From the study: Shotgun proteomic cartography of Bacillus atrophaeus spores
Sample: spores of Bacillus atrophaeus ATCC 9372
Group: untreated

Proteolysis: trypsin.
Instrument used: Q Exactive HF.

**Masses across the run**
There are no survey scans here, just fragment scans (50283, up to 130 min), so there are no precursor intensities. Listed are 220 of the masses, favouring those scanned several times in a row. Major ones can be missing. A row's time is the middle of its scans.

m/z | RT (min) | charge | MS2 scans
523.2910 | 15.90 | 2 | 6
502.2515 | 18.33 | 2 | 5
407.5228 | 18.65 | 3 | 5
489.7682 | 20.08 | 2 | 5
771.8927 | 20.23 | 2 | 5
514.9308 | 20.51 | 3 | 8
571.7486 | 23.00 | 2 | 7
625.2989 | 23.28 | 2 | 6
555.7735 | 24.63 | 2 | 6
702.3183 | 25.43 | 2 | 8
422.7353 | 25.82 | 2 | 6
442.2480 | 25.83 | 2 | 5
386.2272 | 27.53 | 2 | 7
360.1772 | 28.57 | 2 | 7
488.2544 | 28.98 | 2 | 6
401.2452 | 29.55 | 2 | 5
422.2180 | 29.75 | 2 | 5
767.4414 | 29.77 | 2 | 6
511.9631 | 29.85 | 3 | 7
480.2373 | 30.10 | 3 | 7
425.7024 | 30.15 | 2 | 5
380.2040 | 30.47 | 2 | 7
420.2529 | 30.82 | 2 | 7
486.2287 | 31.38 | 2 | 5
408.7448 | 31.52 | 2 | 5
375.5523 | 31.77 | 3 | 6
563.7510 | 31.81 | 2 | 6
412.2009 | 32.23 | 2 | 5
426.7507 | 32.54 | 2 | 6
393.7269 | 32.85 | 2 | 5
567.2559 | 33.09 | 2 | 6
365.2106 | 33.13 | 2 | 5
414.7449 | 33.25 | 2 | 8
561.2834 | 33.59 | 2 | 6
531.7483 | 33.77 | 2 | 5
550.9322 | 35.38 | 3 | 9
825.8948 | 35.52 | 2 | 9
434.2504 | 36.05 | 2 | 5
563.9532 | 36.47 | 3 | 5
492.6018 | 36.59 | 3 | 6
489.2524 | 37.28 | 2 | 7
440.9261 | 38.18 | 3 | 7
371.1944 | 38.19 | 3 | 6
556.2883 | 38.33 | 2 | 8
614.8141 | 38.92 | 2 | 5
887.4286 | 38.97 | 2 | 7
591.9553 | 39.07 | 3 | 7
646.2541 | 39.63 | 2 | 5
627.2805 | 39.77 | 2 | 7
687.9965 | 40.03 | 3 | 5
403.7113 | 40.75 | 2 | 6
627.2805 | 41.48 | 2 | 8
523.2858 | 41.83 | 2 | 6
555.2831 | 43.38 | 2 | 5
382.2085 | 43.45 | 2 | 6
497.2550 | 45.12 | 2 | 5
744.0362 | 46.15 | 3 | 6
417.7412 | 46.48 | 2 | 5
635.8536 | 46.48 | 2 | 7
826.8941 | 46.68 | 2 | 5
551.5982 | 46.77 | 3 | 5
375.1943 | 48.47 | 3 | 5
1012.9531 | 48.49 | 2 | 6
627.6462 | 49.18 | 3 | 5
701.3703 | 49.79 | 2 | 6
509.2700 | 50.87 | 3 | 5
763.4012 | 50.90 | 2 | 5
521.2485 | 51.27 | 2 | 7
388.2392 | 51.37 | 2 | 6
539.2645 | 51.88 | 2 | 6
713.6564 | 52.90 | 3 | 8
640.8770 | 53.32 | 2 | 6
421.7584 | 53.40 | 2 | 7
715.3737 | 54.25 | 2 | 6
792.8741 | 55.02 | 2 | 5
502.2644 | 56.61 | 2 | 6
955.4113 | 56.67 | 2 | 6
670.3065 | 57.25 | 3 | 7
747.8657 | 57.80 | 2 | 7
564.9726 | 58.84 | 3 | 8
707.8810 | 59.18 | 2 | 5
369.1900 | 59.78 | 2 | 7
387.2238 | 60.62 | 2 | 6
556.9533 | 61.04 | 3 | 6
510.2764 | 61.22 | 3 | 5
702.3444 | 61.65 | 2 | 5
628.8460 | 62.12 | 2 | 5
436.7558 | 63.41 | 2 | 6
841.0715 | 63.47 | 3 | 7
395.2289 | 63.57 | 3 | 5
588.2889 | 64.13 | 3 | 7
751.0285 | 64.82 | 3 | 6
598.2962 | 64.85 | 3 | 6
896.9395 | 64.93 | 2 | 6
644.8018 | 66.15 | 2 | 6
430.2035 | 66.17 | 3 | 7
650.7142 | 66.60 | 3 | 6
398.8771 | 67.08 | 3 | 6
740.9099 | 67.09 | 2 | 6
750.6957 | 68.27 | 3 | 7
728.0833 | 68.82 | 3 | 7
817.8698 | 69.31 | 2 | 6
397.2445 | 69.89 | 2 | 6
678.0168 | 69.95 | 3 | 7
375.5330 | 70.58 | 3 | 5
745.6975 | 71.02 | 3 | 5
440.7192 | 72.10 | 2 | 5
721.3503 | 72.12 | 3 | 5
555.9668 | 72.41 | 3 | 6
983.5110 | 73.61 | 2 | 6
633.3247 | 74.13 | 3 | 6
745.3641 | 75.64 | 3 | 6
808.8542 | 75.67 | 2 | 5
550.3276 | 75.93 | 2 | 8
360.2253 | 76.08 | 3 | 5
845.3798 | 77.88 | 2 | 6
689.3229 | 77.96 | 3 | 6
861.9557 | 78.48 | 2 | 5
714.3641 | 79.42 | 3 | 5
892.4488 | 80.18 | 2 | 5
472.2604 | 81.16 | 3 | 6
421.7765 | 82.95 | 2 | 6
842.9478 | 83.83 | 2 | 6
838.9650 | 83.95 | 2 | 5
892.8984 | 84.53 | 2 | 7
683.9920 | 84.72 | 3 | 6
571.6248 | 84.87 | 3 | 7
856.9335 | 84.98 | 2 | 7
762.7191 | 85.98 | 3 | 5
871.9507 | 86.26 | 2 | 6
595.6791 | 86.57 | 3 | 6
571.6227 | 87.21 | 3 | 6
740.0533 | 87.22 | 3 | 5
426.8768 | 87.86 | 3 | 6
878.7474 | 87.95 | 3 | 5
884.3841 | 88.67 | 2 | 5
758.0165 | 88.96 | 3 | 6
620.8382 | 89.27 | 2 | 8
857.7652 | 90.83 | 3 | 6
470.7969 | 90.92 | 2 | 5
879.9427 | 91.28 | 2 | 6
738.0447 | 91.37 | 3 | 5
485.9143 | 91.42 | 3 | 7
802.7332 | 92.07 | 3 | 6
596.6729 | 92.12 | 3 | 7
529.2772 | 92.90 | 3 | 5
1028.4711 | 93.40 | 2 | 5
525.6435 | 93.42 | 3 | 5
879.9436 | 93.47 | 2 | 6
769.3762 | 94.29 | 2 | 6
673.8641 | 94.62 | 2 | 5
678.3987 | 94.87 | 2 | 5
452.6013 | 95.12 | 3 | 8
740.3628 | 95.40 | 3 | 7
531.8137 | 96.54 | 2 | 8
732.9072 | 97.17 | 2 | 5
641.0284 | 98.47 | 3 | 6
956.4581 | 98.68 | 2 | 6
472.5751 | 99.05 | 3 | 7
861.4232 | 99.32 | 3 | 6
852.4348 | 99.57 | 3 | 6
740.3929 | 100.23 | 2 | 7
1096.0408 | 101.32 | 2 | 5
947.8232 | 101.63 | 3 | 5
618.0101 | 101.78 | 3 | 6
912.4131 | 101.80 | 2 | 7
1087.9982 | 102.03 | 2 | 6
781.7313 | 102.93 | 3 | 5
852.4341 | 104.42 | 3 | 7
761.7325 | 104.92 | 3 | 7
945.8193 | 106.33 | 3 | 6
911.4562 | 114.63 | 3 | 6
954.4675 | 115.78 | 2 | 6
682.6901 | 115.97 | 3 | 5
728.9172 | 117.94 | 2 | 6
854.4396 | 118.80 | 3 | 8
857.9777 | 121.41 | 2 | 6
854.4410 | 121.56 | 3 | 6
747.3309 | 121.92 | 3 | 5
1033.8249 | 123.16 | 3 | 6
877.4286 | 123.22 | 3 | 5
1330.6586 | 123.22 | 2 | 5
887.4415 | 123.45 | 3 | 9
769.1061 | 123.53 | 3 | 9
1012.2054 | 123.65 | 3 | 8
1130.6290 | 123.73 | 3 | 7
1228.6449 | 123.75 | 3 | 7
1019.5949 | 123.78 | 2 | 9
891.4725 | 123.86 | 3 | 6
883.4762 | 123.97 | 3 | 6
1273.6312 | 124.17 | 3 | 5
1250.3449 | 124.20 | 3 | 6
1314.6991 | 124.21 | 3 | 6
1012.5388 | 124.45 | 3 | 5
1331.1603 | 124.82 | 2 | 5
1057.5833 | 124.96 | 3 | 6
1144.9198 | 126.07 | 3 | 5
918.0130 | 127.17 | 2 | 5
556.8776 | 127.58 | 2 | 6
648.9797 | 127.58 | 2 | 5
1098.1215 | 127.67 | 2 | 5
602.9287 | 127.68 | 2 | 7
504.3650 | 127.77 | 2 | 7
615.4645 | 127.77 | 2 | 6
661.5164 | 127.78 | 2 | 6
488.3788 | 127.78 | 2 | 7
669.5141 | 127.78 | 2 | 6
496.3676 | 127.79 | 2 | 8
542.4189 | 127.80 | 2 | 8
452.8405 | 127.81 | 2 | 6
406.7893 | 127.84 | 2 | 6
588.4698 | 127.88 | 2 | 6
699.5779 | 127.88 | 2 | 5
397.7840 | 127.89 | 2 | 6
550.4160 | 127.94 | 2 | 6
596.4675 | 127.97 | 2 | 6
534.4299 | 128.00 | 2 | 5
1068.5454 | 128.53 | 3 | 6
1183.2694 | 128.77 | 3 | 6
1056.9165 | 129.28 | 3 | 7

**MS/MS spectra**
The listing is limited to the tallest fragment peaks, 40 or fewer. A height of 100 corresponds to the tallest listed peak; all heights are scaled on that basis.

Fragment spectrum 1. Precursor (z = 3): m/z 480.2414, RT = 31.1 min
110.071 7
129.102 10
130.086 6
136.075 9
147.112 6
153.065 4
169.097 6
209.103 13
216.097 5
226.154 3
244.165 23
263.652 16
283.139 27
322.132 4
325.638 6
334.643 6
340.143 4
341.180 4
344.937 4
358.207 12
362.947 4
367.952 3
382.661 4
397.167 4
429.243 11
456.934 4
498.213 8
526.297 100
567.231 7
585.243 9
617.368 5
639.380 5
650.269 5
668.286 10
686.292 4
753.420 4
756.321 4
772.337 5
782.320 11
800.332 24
Interpretation: HAMGTSTNIPANPK
Match probability: 99%
From: Iron(III) dicitrate transporter binding lipoprotein (BATR1942_01785, A0ABN3Z772)
Labelled peaks:
110.071 7 Imm-H
129.102 10 y1-H2O
130.086 6 y1-NH3
136.075 9 none
147.112 6 y1
153.065 4 none
169.097 6 internal PA
209.103 13 b2
216.097 5 internal TN
226.154 3 y2-H2O
244.165 23 y2
263.652 16 y5++
283.139 27 internal PAN
322.132 4 b3-H2O
325.638 6 none
334.643 6 b7-H2O++
340.143 4 b3
341.180 4 y3-NH3
344.937 4 none
358.207 12 y3
362.947 4 none
367.952 3 none
382.661 4 none
397.167 4 b4
429.243 11 y4
456.934 4 none
498.213 8 b5
526.297 100 y5
567.231 7 b6-H2O
585.243 9 b6
617.368 5 none
639.380 5 y6
650.269 5 none
668.286 10 b7-H2O
686.292 4 b7
753.420 4 y7
756.321 4 none
772.337 5 a8
782.320 11 b8-H2O
800.332 24 b8

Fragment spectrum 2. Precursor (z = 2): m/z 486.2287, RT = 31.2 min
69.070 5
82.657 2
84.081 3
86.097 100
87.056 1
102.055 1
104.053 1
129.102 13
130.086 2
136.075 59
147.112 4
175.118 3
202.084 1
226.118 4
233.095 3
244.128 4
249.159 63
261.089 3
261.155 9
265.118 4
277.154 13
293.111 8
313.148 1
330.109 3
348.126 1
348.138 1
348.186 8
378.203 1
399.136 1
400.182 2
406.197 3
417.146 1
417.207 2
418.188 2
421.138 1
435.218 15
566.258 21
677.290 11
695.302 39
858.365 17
Interpretation: IYEMSSNK
Match probability: 99%
From: CotJC protein (BATR1942_10415, A0ABM5LYM1)
Labelled peaks:
69.070 5 none
82.657 2 none
84.081 3 Imm-K-NH3
86.097 100 Imm-L/I
87.056 1 Imm-N
102.055 1 Imm-E
104.053 1 Imm-M
129.102 13 y1-H2O
130.086 2 y1-NH3
136.075 59 Imm-Y
147.112 4 y1
175.118 3 none
202.084 1 internal SN
226.118 4 none
233.095 3 internal EM-CO
244.128 4 y2-NH3
249.159 63 a2
261.089 3 internal EM
261.155 9 y2
265.118 4 internal YE-CO
277.154 13 b2
293.111 8 internal YE
313.148 1 none
330.109 3 none
348.126 1 none
348.138 1 none
348.186 8 y3
378.203 1 a3
399.136 1 none
400.182 2 none
406.197 3 b3
417.146 1 none
417.207 2 y4-H2O
418.188 2 y4-NH3
421.138 1 none
435.218 15 y4
566.258 21 y5
677.290 11 y6-H2O
695.302 39 y6
858.365 17 y7

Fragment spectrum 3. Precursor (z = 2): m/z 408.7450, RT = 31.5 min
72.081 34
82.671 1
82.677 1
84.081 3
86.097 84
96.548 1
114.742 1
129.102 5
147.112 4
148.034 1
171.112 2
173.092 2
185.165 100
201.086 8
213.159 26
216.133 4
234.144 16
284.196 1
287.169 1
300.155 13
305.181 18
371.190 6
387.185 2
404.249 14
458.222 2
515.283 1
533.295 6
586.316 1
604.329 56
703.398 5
Interpretation: LVAEVASK
Match probability: 99%
From: Chaperonin GroEL (groEL, A0ABM5LTA9)
Labelled peaks:
72.081 34 Imm-V
82.671 1 none
82.677 1 none
84.081 3 Imm-K-NH3
86.097 84 Imm-L/I
96.548 1 none
114.742 1 none
129.102 5 y1-H2O
147.112 4 y1
148.034 1 none
171.112 2 internal VA
173.092 2 internal AE-CO
185.165 100 a2
201.086 8 internal AE
213.159 26 b2
216.133 4 y2-H2O
234.144 16 y2
284.196 1 b3
287.169 1 y3-H2O
300.155 13 internal VAE
305.181 18 y3
371.190 6 internal AEVA
387.185 2 internal EVAS
404.249 14 y4
458.222 2 none
515.283 1 y5-H2O
533.295 6 y5
586.316 1 y6-H2O
604.329 56 y6
703.398 5 y7

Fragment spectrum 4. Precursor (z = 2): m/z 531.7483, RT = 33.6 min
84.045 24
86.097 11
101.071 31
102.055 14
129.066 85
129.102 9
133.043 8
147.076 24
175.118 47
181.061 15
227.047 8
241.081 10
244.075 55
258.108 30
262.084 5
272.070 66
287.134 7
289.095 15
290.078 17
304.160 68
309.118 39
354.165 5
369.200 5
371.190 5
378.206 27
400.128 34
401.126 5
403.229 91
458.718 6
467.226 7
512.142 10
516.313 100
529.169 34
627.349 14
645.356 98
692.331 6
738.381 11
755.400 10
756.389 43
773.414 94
Interpretation: EC[+57.0215]QELVER
Match probability: 99%
From: Fructose-bisphosphate aldolase (BATR1942_16520, A0ABN3ZGP5)
Labelled peaks:
84.045 24 Imm-E-H2O
86.097 11 Imm-L/I
101.071 31 Imm-Q
102.055 14 a1
129.066 85 none
129.102 9 none
133.043 8 Imm-C(cam)
147.076 24 none
175.118 47 y1
181.061 15 none
227.047 8 none
241.081 10 none
244.075 55 none
258.108 30 internal QE
262.084 5 a2
272.070 66 b2-H2O
287.134 7 y2-NH3
289.095 15 internal C[+57.0215]Q
290.078 17 b2
304.160 68 y2
309.118 39 none
354.165 5 none
369.200 5 none
371.190 5 internal QEL
378.206 27 y6-H2O++
400.128 34 b3-H2O
401.126 5 none
403.229 91 y3
458.718 6 none
467.226 7 y7++
512.142 10 none
516.313 100 y4
529.169 34 b4-H2O
627.349 14 y5-H2O
645.356 98 y5
692.331 6 none
738.381 11 none
755.400 10 y6-H2O
756.389 43 y6-NH3
773.414 94 y6

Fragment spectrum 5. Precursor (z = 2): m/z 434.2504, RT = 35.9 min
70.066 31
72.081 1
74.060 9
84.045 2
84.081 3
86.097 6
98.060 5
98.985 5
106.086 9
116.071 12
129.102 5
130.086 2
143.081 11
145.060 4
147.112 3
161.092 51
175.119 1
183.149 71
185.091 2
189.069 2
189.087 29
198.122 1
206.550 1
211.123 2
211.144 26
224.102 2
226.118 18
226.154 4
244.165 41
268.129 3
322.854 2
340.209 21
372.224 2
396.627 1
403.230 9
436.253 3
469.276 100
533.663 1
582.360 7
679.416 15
Interpretation: TSPIPQPK
Match probability: 99%
From: Bifunctional cytochrome P450/NADPH--P450 reductase (BATR1942_01195, A0ABN3Z921)
Labelled peaks:
70.066 31 Imm-P
72.081 1 none
74.060 9 a1
84.045 2 Imm-Q-NH3
84.081 3 Imm-K-NH3
86.097 6 Imm-L/I
98.060 5 none
98.985 5 none
106.086 9 none
116.071 12 none
129.102 5 y1-H2O
130.086 2 y1-NH3
143.081 11 none
145.060 4 none
147.112 3 y1
161.092 51 a2
175.119 1 none
183.149 71 internal PI-CO
185.091 2 internal SP
189.069 2 none
189.087 29 b2
198.122 1 internal PQ-CO
206.550 1 none
211.123 2 none
211.144 26 internal PI
224.102 2 none
226.118 18 internal PQ
226.154 4 y2-H2O
244.165 41 y2
268.129 3 b3-H2O
322.854 2 none
340.209 21 y6++
372.224 2 y3
396.627 1 none
403.230 9 none
436.253 3 internal PIPQ
469.276 100 y4
533.663 1 none
582.360 7 y5
679.416 15 y6

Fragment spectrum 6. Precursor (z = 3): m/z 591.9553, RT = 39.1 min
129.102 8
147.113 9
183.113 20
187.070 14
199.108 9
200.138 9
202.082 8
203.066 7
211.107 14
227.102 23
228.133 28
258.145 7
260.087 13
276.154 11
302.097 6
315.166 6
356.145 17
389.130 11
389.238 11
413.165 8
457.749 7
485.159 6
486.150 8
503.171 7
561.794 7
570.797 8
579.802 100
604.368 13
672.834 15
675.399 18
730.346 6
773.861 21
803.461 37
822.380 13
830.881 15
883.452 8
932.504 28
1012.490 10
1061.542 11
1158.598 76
Interpretation: INSDGEPEEGAASKIEK
Match probability: 99%
From: Oligopeptide ABC transporter (Binding lipoprotein) (BATR1942_03350, A0ABM5LUU7)
Labelled peaks:
129.102 8 y1-H2O
147.113 9 y1
183.113 20 none
187.070 14 internal GE
199.108 9 internal EP-CO
200.138 9 a2
202.082 8 internal NS
203.066 7 internal SD
211.107 14 b2-NH3
227.102 23 internal EP
228.133 28 b2
258.145 7 y2-H2O
260.087 13 internal SDG
276.154 11 y2
302.097 6 internal DGE
315.166 6 b3
356.145 17 internal EPE
389.130 11 internal SDGE
389.238 11 y3
413.165 8 b4-NH3
457.749 7 y9-H2O++
485.159 6 none
486.150 8 none
503.171 7 none
561.794 7 none
570.797 8 y11-H2O++
579.802 100 y11++
604.368 13 y5
672.834 15 y13++
675.399 18 y6
730.346 6 y14++
773.861 21 y15++
803.461 37 y8
822.380 13 y16-NH3++
830.881 15 y16++
883.452 8 none
932.504 28 y9
1012.490 10 none
1061.542 11 y10
1158.598 76 y11

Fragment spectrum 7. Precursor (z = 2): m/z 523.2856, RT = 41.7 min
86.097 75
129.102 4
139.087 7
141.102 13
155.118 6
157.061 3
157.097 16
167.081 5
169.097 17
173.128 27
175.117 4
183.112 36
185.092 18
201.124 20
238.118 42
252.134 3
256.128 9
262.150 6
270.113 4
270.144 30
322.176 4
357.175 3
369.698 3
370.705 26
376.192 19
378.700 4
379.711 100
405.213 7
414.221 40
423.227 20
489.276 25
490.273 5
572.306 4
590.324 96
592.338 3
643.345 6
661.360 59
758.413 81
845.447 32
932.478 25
Interpretation: LSSPATLNSR
Match probability: 99%
From: Trypsin (P00761, Sus scrofa), a common contaminant
Labelled peaks:
86.097 75 Imm-L/I
129.102 4 none
139.087 7 none
141.102 13 internal PA-CO
155.118 6 none
157.061 3 none
157.097 16 internal SP-CO
167.081 5 internal SP-H2O
169.097 17 internal PA
173.128 27 a2
175.117 4 y1
183.112 36 b2-H2O
185.092 18 internal SP
201.124 20 b2
238.118 42 internal SPA-H2O
252.134 3 none
256.128 9 internal SPA
262.150 6 y2
270.113 4 none
270.144 30 b3-H2O
322.176 4 y6-H2O++
357.175 3 internal SPAT
369.698 3 none
370.705 26 y7-H2O++
376.192 19 y3
378.700 4 none
379.711 100 y7++
405.213 7 none
414.221 40 y8-H2O++
423.227 20 y8++
489.276 25 y4
490.273 5 none
572.306 4 none
590.324 96 y5
592.338 3 none
643.345 6 y6-H2O
661.360 59 y6
758.413 81 y7
845.447 32 y8
932.478 25 y9

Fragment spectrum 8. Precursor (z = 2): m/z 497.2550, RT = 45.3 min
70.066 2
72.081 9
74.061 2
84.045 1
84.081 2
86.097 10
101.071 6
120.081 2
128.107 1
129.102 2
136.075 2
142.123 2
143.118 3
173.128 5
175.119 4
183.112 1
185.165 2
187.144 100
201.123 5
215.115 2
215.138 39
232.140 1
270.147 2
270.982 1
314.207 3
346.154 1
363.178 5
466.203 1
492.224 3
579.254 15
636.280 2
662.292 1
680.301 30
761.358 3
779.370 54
Interpretation: TIVTSEMGR
Match probability: 99%
From: Phosphoglucomutase (BATR1942_02255, A0ABN3Z9K5)
Labelled peaks:
70.066 2 none
72.081 9 Imm-V
74.061 2 a1
84.045 1 Imm-E-H2O
84.081 2 none
86.097 10 Imm-L/I
101.071 6 none
120.081 2 none
128.107 1 none
129.102 2 none
136.075 2 none
142.123 2 none
143.118 3 none
173.128 5 internal VT-CO
175.119 4 y1
183.112 1 internal VT-H2O
185.165 2 none
187.144 100 a2
201.123 5 internal VT
215.115 2 y2-NH3
215.138 39 b2
232.140 1 y2
270.147 2 none
270.982 1 none
314.207 3 b3
346.154 1 y3-NH3
363.178 5 y3
466.203 1 none
492.224 3 y4
579.254 15 y5
636.280 2 none
662.292 1 y6-H2O
680.301 30 y6
761.358 3 y7-H2O
779.370 54 y7

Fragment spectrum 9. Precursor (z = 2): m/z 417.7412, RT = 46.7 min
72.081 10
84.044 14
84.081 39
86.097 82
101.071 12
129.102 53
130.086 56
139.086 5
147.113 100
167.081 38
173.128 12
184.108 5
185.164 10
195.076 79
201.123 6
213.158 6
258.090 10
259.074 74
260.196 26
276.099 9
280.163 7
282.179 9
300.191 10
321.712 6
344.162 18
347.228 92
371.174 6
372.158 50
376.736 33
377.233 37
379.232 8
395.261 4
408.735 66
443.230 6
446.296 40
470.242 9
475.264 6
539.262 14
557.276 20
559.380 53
Interpretation: QM[+15.9949]LVSIK
Match probability: 99%
From: Spore coat protein (BATR1942_02180, A0ABM5LUP9)
Labelled peaks:
72.081 10 Imm-V
84.044 14 Imm-Q-NH3
84.081 39 Imm-K-NH3
86.097 82 Imm-L/I
101.071 12 a1
129.102 53 y1-H2O
130.086 56 y1-NH3
139.086 5 none
147.113 100 y1
167.081 38 none
173.128 12 internal SI-CO
184.108 5 none
185.164 10 internal LV-CO
195.076 79 none
201.123 6 internal SI
213.158 6 internal LV
258.090 10 b2-H2O
259.074 74 b2-NH3
260.196 26 y2
276.099 9 b2
280.163 7 none
282.179 9 internal LVS-H2O
300.191 10 internal LVS
321.712 6 none
344.162 18 none
347.228 92 y3
371.174 6 b3-H2O
372.158 50 b3-NH3
376.736 33 none
377.233 37 none
379.232 8 none
395.261 4 none
408.735 66 precursor-H2O++
443.230 6 none
446.296 40 y4
470.242 9 b4-H2O
475.264 6 none
539.262 14 none
557.276 20 b5-H2O
559.380 53 y5

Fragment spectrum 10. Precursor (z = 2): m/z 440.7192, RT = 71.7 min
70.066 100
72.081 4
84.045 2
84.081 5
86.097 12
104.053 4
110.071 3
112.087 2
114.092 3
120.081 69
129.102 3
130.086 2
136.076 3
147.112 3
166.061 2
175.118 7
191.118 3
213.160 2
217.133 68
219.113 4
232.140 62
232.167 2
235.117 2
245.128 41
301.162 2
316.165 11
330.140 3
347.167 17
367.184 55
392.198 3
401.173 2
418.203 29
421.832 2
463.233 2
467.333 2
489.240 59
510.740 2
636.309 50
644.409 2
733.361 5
Interpretation: FPFAAN[+0.9840]GR
Match probability: 99%
From: Dihydrolipoyl dehydrogenase (BATR1942_05075, A0ABM5LVS4)
Labelled peaks:
70.066 100 Imm-P
72.081 4 none
84.045 2 none
84.081 5 none
86.097 12 none
104.053 4 none
110.071 3 none
112.087 2 Imm-R-NH3
114.092 3 none
120.081 69 Imm-F
129.102 3 none
130.086 2 none
136.076 3 none
147.112 3 none
166.061 2 none
175.118 7 y1
191.118 3 internal FA-CO
213.160 2 none
217.133 68 a2
219.113 4 internal FA
232.140 62 y2
232.167 2 none
235.117 2 none
245.128 41 b2
301.162 2 none
316.165 11 internal PFA
330.140 3 y3-NH3
347.167 17 y3
367.184 55 y7++
392.198 3 b3
401.173 2 y4-NH3
418.203 29 y4
421.832 2 none
463.233 2 b4
467.333 2 none
489.240 59 y5
510.740 2 none
636.309 50 y6
644.409 2 none
733.361 5 y7

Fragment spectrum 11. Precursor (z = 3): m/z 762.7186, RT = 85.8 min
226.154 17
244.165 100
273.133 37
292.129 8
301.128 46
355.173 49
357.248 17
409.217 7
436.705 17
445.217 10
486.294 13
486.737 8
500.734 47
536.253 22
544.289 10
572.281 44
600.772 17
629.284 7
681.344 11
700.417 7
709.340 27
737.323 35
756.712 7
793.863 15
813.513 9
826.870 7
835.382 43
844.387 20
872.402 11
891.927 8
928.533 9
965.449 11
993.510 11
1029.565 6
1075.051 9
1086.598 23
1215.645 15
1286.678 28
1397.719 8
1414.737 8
Interpretation: HYSALHYQAEGTDLTIELPK
Match probability: 99%
From: Aminopeptidase (BATR1942_04990, A0ABM5LW09)
Labelled peaks:
226.154 17 y2-H2O
244.165 100 y2
273.133 37 a2
292.129 8 internal YQ
301.128 46 b2
355.173 49 b6++
357.248 17 y3
409.217 7 internal SALH
436.705 17 b7++
445.217 10 none
486.294 13 y4
486.737 8 none
500.734 47 b8++
536.253 22 b9++
544.289 10 a5
572.281 44 b5
600.772 17 b10++
629.284 7 b11++
681.344 11 a6
700.417 7 y6
709.340 27 b6
737.323 35 b13++
756.712 7 precursor-H2O+++
793.863 15 b14++
813.513 9 y7
826.870 7 none
835.382 43 b15-H2O++
844.387 20 b15++
872.402 11 b7
891.927 8 b16-H2O++
928.533 9 y8
965.449 11 b17++
993.510 11 y18++
1029.565 6 none
1075.051 9 y19++
1086.598 23 y10
1215.645 15 y11
1286.678 28 y12
1397.719 8 y13-NH3
1414.737 8 y13

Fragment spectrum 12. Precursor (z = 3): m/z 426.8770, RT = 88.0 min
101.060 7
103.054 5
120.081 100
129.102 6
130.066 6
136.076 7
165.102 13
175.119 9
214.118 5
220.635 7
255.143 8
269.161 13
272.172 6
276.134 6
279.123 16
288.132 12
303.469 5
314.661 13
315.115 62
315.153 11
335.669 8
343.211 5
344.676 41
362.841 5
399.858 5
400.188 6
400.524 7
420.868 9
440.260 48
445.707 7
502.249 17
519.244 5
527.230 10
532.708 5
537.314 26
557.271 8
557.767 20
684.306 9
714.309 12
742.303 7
Interpretation: FQLSDIPPAPR + a calcium ion in place of two protons (+37.947 Da) (site open)
Match probability: 90%
From: Chaperone protein DnaK (dnaK, A0ABN3ZBE7)
Labelled peaks:
101.060 7 none
103.054 5 none
120.081 100 Imm-F
129.102 6 none
130.066 6 none
136.076 7 none
165.102 13 none
175.119 9 y1
214.118 5 none
220.635 7 y4++
255.143 8 y2-NH3
269.161 13 y5++
272.172 6 y2
276.134 6 b2
279.123 16 none
288.132 12 none
303.469 5 none
314.661 13 none
315.115 62 none
315.153 11 none
335.669 8 none
343.211 5 y3
344.676 41 none
362.841 5 none
399.858 5 none
400.188 6 none
400.524 7 none
420.868 9 precursor-H2O+++
440.260 48 y4
445.707 7 y8++
502.249 17 y9++
519.244 5 none
527.230 10 none
532.708 5 none
537.314 26 y5
557.271 8 y10-H2O++
557.767 20 y10-NH3++
684.306 9 none
714.309 12 a6
742.303 7 b6

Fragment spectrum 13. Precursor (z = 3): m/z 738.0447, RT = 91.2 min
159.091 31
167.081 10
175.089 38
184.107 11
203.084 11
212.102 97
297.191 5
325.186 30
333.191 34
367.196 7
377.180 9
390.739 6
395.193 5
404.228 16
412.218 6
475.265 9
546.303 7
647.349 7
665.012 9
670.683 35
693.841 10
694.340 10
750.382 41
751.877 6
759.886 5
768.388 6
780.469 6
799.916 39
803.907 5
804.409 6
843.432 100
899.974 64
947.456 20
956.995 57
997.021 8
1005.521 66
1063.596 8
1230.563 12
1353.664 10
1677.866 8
Interpretation: AMPNLSVIRPADGNETAAAWK
Match probability: 99%
From: Transketolase (BATR1942_06975, A0ABM5LWU4)
Labelled peaks:
159.091 31 Imm-W
167.081 10 none
175.089 38 a2
184.107 11 internal PN-CO
203.084 11 b2
212.102 97 internal PN
297.191 5 none
325.186 30 internal PNL
333.191 34 y2
367.196 7 none
377.180 9 none
390.739 6 none
395.193 5 none
404.228 16 y3
412.218 6 internal PNLS
475.265 9 y4
546.303 7 y5
647.349 7 y6
665.012 9 none
670.683 35 y19+++
693.841 10 y13++
694.340 10 y13++ isotope
750.382 41 y14++
751.877 6 none
759.886 5 none
768.388 6 none
780.469 6 none
799.916 39 y15++
803.907 5 none
804.409 6 none
843.432 100 y16++
899.974 64 y17++
947.456 20 y9
956.995 57 y18++
997.021 8 none
1005.521 66 y19++
1063.596 8 none
1230.563 12 y12
1353.664 10 none
1677.866 8 none

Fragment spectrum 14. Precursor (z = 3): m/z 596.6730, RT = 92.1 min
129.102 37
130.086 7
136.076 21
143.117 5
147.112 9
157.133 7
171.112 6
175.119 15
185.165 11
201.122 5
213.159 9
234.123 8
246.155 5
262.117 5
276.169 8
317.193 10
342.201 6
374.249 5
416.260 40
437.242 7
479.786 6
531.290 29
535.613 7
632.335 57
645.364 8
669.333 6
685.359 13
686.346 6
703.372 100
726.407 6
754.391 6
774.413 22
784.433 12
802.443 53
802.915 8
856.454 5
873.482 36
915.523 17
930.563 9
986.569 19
Interpretation: FKQGAIEVLVATDVAAR
Match probability: 98%
From: DEAD-box ATP-dependent RNA helicase CshA (cshA, A0ABM5M4I0)
Labelled peaks:
129.102 37 none
130.086 7 none
136.076 21 none
143.117 5 internal VA-CO
147.112 9 none
157.133 7 none
171.112 6 internal VA
175.119 15 y1
185.165 11 internal VL-CO
201.122 5 none
213.159 9 internal VL
234.123 8 none
246.155 5 y2
262.117 5 none
276.169 8 b2
317.193 10 y3
342.201 6 internal IEV
374.249 5 none
416.260 40 y4
437.242 7 b8++
479.786 6 none
531.290 29 y5
535.613 7 none
632.335 57 y6
645.364 8 b6
669.333 6 none
685.359 13 y7-H2O
686.346 6 y7-NH3
703.372 100 y7
726.407 6 none
754.391 6 none
774.413 22 b7
784.433 12 y8-H2O
802.443 53 y8
802.915 8 none
856.454 5 b8-NH3
873.482 36 b8
915.523 17 y9
930.563 9 none
986.569 19 b9

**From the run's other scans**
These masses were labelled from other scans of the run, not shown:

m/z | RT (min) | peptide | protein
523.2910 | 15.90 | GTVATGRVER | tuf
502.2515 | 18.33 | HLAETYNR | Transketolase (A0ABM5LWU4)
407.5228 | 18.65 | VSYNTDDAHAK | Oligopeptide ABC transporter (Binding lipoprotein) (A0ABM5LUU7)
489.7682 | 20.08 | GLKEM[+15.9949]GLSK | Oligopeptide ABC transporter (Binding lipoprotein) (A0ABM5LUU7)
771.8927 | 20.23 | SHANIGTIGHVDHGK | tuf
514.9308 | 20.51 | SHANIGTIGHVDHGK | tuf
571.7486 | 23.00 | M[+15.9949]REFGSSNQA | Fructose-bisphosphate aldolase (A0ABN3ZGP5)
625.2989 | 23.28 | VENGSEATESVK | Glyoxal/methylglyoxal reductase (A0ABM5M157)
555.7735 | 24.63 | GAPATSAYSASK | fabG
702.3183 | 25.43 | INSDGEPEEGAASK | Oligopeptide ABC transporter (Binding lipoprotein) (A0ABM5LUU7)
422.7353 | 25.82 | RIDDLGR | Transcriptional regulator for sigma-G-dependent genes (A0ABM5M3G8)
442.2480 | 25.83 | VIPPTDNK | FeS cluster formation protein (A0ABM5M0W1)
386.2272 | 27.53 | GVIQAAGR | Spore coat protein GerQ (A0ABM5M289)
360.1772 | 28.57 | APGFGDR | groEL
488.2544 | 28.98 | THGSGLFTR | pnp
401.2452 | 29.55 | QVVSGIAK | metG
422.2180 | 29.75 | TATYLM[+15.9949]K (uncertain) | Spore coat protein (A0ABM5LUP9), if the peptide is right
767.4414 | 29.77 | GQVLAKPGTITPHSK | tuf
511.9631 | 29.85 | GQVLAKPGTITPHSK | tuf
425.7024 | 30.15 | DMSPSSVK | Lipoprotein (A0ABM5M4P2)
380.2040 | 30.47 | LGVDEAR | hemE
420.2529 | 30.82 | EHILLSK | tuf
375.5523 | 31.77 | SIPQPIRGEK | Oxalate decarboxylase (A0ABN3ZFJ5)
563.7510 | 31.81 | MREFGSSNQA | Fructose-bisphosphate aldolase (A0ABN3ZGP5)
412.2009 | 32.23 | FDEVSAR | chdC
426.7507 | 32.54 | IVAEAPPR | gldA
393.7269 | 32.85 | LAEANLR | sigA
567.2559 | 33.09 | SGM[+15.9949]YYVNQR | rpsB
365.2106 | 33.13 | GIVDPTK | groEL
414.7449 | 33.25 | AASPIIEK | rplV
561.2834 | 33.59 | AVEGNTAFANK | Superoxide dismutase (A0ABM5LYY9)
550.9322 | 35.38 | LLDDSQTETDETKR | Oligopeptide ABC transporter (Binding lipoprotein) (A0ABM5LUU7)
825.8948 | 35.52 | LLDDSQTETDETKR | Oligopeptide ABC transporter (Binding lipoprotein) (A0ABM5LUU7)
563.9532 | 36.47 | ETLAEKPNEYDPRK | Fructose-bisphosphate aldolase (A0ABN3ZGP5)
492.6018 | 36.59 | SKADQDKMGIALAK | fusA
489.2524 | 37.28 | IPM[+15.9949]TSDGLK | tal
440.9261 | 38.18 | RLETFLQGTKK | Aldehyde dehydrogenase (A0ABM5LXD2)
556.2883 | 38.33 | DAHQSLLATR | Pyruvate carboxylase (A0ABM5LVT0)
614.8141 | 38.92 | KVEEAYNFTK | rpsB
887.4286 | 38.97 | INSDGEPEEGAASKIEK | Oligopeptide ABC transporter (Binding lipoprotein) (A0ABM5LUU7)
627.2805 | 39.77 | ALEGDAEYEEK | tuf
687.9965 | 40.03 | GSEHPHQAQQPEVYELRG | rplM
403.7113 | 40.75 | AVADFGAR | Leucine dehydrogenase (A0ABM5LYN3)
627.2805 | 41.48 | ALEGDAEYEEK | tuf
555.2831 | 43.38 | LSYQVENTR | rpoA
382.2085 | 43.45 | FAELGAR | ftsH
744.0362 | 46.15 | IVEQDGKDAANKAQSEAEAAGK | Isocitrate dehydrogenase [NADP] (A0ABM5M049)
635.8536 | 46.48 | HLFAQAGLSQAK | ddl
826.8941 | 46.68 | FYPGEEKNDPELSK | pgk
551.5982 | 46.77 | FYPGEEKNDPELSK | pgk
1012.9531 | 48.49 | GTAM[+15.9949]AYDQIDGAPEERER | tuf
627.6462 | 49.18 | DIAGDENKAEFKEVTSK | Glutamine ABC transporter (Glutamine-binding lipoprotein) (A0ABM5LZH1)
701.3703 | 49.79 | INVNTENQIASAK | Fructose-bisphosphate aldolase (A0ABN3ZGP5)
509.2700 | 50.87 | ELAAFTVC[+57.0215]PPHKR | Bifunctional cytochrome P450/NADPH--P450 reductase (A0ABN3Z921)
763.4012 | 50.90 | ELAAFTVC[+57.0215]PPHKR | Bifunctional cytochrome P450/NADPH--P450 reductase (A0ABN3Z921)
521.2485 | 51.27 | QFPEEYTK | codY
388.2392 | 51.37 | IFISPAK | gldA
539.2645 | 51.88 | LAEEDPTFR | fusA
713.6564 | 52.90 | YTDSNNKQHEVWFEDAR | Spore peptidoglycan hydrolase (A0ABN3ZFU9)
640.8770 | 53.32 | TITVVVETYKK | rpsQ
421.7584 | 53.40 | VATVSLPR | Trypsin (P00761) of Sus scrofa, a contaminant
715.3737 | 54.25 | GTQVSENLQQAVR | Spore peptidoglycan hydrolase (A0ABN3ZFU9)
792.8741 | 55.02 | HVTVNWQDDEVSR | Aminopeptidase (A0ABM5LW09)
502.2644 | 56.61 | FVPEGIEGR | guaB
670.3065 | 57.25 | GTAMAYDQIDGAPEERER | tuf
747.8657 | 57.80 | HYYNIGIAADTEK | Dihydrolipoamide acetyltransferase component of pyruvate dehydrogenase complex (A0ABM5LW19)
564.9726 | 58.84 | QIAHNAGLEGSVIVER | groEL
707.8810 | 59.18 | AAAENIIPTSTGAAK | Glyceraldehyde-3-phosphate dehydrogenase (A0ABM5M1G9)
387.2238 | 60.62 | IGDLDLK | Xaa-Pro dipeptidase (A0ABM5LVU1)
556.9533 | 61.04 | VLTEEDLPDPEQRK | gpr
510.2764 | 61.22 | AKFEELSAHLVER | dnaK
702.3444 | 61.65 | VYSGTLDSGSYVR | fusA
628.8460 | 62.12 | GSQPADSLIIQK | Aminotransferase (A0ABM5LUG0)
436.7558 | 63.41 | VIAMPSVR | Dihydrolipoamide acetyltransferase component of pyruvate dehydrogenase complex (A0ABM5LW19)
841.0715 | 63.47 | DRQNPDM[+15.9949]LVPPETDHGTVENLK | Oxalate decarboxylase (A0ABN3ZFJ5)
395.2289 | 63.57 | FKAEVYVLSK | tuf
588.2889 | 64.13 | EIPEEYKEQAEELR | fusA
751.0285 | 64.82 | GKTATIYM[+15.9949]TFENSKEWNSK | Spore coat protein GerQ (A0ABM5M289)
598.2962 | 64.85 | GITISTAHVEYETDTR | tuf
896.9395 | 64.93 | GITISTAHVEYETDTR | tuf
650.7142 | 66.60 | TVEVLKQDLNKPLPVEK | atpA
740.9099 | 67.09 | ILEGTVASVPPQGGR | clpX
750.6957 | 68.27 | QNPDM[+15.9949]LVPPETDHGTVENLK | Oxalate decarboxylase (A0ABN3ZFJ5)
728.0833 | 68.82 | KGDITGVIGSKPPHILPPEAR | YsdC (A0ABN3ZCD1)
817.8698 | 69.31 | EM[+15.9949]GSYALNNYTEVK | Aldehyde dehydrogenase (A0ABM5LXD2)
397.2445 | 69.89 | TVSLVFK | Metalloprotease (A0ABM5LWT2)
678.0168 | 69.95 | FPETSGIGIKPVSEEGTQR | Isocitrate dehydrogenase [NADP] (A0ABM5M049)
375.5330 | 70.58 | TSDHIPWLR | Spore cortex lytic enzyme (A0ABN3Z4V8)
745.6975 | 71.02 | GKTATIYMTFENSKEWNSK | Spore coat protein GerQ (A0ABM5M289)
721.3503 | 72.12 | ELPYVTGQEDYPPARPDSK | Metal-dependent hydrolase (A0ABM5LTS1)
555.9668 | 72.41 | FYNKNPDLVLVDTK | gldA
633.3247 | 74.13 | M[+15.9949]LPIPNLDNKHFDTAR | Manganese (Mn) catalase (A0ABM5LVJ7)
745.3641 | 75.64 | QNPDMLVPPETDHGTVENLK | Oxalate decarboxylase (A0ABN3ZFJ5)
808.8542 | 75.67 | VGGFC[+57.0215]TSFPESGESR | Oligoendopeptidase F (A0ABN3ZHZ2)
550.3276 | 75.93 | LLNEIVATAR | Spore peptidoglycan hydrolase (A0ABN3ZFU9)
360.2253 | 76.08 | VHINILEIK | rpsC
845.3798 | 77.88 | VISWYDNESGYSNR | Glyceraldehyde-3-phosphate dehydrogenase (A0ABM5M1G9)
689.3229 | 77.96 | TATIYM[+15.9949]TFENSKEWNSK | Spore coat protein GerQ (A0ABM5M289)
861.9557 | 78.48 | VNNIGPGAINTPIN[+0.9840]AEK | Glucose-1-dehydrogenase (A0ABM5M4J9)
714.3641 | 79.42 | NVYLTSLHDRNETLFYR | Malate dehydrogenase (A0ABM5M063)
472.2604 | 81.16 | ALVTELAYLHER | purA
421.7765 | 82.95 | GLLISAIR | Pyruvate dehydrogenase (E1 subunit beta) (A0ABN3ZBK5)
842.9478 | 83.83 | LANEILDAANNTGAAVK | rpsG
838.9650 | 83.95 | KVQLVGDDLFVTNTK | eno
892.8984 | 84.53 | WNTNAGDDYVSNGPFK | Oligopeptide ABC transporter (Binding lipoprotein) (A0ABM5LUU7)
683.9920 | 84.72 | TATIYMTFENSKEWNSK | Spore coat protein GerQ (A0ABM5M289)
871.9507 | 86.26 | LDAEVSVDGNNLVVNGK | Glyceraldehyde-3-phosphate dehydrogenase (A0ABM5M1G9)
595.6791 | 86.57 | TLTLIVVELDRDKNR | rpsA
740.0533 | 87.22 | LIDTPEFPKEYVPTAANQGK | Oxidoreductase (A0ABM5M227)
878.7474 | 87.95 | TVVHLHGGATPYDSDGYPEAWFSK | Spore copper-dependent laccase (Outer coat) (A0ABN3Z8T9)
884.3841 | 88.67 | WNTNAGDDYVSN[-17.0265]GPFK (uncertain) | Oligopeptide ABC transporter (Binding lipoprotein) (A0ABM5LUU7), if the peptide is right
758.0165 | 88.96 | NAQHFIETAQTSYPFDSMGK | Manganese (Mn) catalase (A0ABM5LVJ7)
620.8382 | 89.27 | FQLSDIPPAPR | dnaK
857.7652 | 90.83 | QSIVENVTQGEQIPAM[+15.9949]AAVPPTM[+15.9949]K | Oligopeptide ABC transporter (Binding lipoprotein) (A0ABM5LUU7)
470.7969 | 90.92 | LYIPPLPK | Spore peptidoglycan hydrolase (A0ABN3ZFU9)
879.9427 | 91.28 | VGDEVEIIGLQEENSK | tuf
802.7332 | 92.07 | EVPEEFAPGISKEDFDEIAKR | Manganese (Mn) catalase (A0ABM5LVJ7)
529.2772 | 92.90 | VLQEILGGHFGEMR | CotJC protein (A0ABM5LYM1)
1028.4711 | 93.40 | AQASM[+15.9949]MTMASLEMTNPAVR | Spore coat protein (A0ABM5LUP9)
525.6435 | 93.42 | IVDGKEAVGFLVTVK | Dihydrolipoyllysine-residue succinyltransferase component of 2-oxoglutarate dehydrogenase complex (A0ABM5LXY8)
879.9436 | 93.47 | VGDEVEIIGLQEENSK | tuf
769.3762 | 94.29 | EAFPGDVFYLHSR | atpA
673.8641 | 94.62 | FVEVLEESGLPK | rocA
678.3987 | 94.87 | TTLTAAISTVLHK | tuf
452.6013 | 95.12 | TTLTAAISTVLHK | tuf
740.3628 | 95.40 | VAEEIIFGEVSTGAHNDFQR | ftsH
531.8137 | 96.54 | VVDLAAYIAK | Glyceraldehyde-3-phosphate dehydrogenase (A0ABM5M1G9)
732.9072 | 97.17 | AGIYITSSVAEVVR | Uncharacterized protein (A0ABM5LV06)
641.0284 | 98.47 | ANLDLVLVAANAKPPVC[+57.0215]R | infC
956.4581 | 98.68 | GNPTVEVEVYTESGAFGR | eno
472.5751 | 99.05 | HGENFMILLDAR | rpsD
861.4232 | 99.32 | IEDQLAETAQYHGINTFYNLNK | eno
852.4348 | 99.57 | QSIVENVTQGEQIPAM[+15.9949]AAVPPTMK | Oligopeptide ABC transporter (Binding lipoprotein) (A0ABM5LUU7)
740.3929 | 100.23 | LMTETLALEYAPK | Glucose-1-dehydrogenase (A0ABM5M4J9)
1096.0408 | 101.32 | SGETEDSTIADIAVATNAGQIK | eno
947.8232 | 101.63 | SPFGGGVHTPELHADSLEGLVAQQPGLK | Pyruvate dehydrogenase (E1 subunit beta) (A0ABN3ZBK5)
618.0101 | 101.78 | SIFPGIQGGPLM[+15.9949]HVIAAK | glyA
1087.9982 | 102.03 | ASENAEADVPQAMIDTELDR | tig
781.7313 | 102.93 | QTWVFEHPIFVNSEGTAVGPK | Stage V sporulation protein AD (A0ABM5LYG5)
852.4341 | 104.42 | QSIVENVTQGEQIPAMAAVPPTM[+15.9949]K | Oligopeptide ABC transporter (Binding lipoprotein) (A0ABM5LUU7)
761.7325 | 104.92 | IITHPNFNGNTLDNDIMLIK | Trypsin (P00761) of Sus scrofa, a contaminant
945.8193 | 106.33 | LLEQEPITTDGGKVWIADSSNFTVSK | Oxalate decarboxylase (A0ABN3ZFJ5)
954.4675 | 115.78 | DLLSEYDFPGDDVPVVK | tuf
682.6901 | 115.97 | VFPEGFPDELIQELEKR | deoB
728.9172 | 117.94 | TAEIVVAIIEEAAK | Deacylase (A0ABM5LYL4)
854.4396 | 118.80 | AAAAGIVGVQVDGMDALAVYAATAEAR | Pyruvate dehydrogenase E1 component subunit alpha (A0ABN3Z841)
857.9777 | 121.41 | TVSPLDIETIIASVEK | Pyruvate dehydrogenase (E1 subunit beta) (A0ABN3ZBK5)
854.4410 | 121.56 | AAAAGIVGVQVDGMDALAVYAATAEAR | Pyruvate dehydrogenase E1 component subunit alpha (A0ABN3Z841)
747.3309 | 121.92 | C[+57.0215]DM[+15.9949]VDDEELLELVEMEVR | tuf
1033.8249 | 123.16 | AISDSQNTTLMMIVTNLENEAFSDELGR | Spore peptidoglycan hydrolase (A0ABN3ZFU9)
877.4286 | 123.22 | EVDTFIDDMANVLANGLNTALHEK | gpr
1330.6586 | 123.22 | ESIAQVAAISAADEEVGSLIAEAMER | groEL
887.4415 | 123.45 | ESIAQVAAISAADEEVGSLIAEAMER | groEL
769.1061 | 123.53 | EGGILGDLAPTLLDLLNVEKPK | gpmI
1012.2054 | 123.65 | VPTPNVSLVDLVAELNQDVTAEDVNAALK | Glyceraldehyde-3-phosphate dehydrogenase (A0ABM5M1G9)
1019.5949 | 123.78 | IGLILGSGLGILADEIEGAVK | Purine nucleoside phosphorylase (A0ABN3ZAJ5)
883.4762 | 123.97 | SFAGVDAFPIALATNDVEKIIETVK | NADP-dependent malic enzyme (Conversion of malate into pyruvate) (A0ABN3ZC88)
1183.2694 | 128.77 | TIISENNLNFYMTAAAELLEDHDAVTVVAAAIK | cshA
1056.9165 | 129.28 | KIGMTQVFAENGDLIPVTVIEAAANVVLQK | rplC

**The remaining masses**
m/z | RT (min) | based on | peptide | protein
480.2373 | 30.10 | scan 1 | HAMGTSTNIPANPK | Iron(III) dicitrate transporter binding lipoprotein (A0ABN3Z772)
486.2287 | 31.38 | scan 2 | IYEMSSNK | CotJC protein (A0ABM5LYM1)
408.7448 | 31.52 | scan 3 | LVAEVASK | groEL
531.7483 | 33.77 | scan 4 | EC[+57.0215]QELVER | Fructose-bisphosphate aldolase (A0ABN3ZGP5)
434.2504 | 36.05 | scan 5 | TSPIPQPK | Bifunctional cytochrome P450/NADPH--P450 reductase (A0ABN3Z921)
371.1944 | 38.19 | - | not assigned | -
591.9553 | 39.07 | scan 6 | INSDGEPEEGAASKIEK | Oligopeptide ABC transporter (Binding lipoprotein) (A0ABM5LUU7)
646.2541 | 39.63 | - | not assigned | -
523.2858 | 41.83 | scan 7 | LSSPATLNSR | Trypsin (P00761) of Sus scrofa, a contaminant
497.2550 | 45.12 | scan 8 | TIVTSEMGR | Phosphoglucomutase (A0ABN3Z9K5)
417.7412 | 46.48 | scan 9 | QM[+15.9949]LVSIK | Spore coat protein (A0ABM5LUP9)
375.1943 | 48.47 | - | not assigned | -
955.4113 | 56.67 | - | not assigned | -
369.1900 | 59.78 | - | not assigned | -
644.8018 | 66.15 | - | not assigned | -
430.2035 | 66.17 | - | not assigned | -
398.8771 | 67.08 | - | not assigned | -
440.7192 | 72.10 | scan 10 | FPFAAN[+0.9840]GR | Dihydrolipoyl dehydrogenase (A0ABM5LVS4)
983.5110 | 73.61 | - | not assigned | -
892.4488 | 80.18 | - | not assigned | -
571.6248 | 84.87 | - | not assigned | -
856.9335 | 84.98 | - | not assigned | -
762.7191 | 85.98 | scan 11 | HYSALHYQAEGTDLTIELPK | Aminopeptidase (A0ABM5LW09)
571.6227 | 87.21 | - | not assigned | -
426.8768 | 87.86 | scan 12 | FQLSDIPPAPR + a calcium ion in place of two protons (+37.947 Da) (site open) | dnaK
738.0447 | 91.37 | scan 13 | AMPNLSVIRPADGNETAAAWK | Transketolase (A0ABM5LWU4)
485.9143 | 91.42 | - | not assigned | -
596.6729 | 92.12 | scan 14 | FKQGAIEVLVATDVAAR | cshA
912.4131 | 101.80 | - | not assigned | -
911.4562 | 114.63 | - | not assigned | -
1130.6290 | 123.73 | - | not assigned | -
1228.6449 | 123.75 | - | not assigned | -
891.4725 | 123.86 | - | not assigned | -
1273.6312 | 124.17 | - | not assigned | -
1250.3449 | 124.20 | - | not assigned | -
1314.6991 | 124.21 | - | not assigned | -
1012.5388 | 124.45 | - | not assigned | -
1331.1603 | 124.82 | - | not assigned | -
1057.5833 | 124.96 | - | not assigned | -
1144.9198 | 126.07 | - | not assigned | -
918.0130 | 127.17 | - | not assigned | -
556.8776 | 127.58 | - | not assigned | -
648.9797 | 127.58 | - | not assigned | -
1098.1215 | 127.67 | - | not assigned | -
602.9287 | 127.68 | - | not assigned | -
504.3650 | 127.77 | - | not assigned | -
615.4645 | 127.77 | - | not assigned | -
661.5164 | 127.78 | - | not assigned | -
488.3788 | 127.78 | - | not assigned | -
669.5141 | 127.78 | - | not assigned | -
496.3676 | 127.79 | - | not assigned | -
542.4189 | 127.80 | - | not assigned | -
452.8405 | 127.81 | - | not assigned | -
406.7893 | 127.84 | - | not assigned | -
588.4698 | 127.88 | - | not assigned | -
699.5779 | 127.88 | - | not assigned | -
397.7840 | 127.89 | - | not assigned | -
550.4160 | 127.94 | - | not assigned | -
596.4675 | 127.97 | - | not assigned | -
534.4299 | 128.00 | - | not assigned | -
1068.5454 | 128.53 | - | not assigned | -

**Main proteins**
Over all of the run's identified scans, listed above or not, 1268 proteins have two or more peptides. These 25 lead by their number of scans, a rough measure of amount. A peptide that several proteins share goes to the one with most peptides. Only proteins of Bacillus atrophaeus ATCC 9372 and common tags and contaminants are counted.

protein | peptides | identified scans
Elongation factor Tu (tuf, A0ABN3ZL50) | 47 | 548
Oligopeptide ABC transporter (Binding lipoprotein) (BATR1942_03350, A0ABM5LUU7) | 71 | 469
DNA-directed RNA polymerase subunit beta' (rpoC, A0ABM5M3F4) | 120 | 355
Elongation factor G (fusA, A0ABN3ZF15) | 62 | 348
Chaperonin GroEL (groEL, A0ABM5LTA9) | 57 | 346
DNA-directed RNA polymerase subunit beta (rpoB, A0ABM5M3Q1) | 96 | 301
ClpC (BATR1942_19040, A0ABN3ZFB9) | 86 | 264
Bifunctional cytochrome P450/NADPH--P450 reductase (BATR1942_01195, A0ABN3Z921) | 73 | 236
Spore peptidoglycan hydrolase (BATR1942_18690, A0ABN3ZFU9) | 37 | 220
DEAD-box ATP-dependent RNA helicase CshA (cshA, A0ABM5M4I0) | 37 | 200
Aldehyde dehydrogenase (BATR1942_08325, A0ABM5LXD2) | 40 | 194
Enolase (eno, A0ABN3ZFQ3) | 37 | 191
Oxalate decarboxylase (BATR1942_14555, A0ABN3ZFJ5) | 26 | 190
Polyribonucleotide nucleotidyltransferase (pnp, A0ABM5LWP3) | 66 | 182
Spore membrane component (BATR1942_09340, A0ABM5LYI6) | 58 | 182
Chaperone protein DnaK (dnaK, A0ABN3ZBE7) | 55 | 182
Elongation factor Ts (tsf, A0ABM5LWE4) | 41 | 177
ATP synthase subunit beta (atpD, A0ABM5M1Y4) | 38 | 176
Transketolase (BATR1942_06975, A0ABM5LWU4) | 44 | 174
Glyceraldehyde-3-phosphate dehydrogenase (BATR1942_14955, A0ABM5M1G9) | 24 | 174
Ribonuclease J (rnj, A0ABM5LVU7) | 44 | 161
Inosine-5'-monophosphate dehydrogenase (guaB, A0ABM5M3C1) | 50 | 156
Malate dehydrogenase (BATR1942_12745, A0ABM5M063) | 46 | 150
1-pyrroline-5-carboxylate dehydrogenase (rocA, A0ABM5M4L2) | 41 | 148
ATP-dependent zinc metalloprotease FtsH (ftsH, A0ABN3ZFS3) | 43 | 147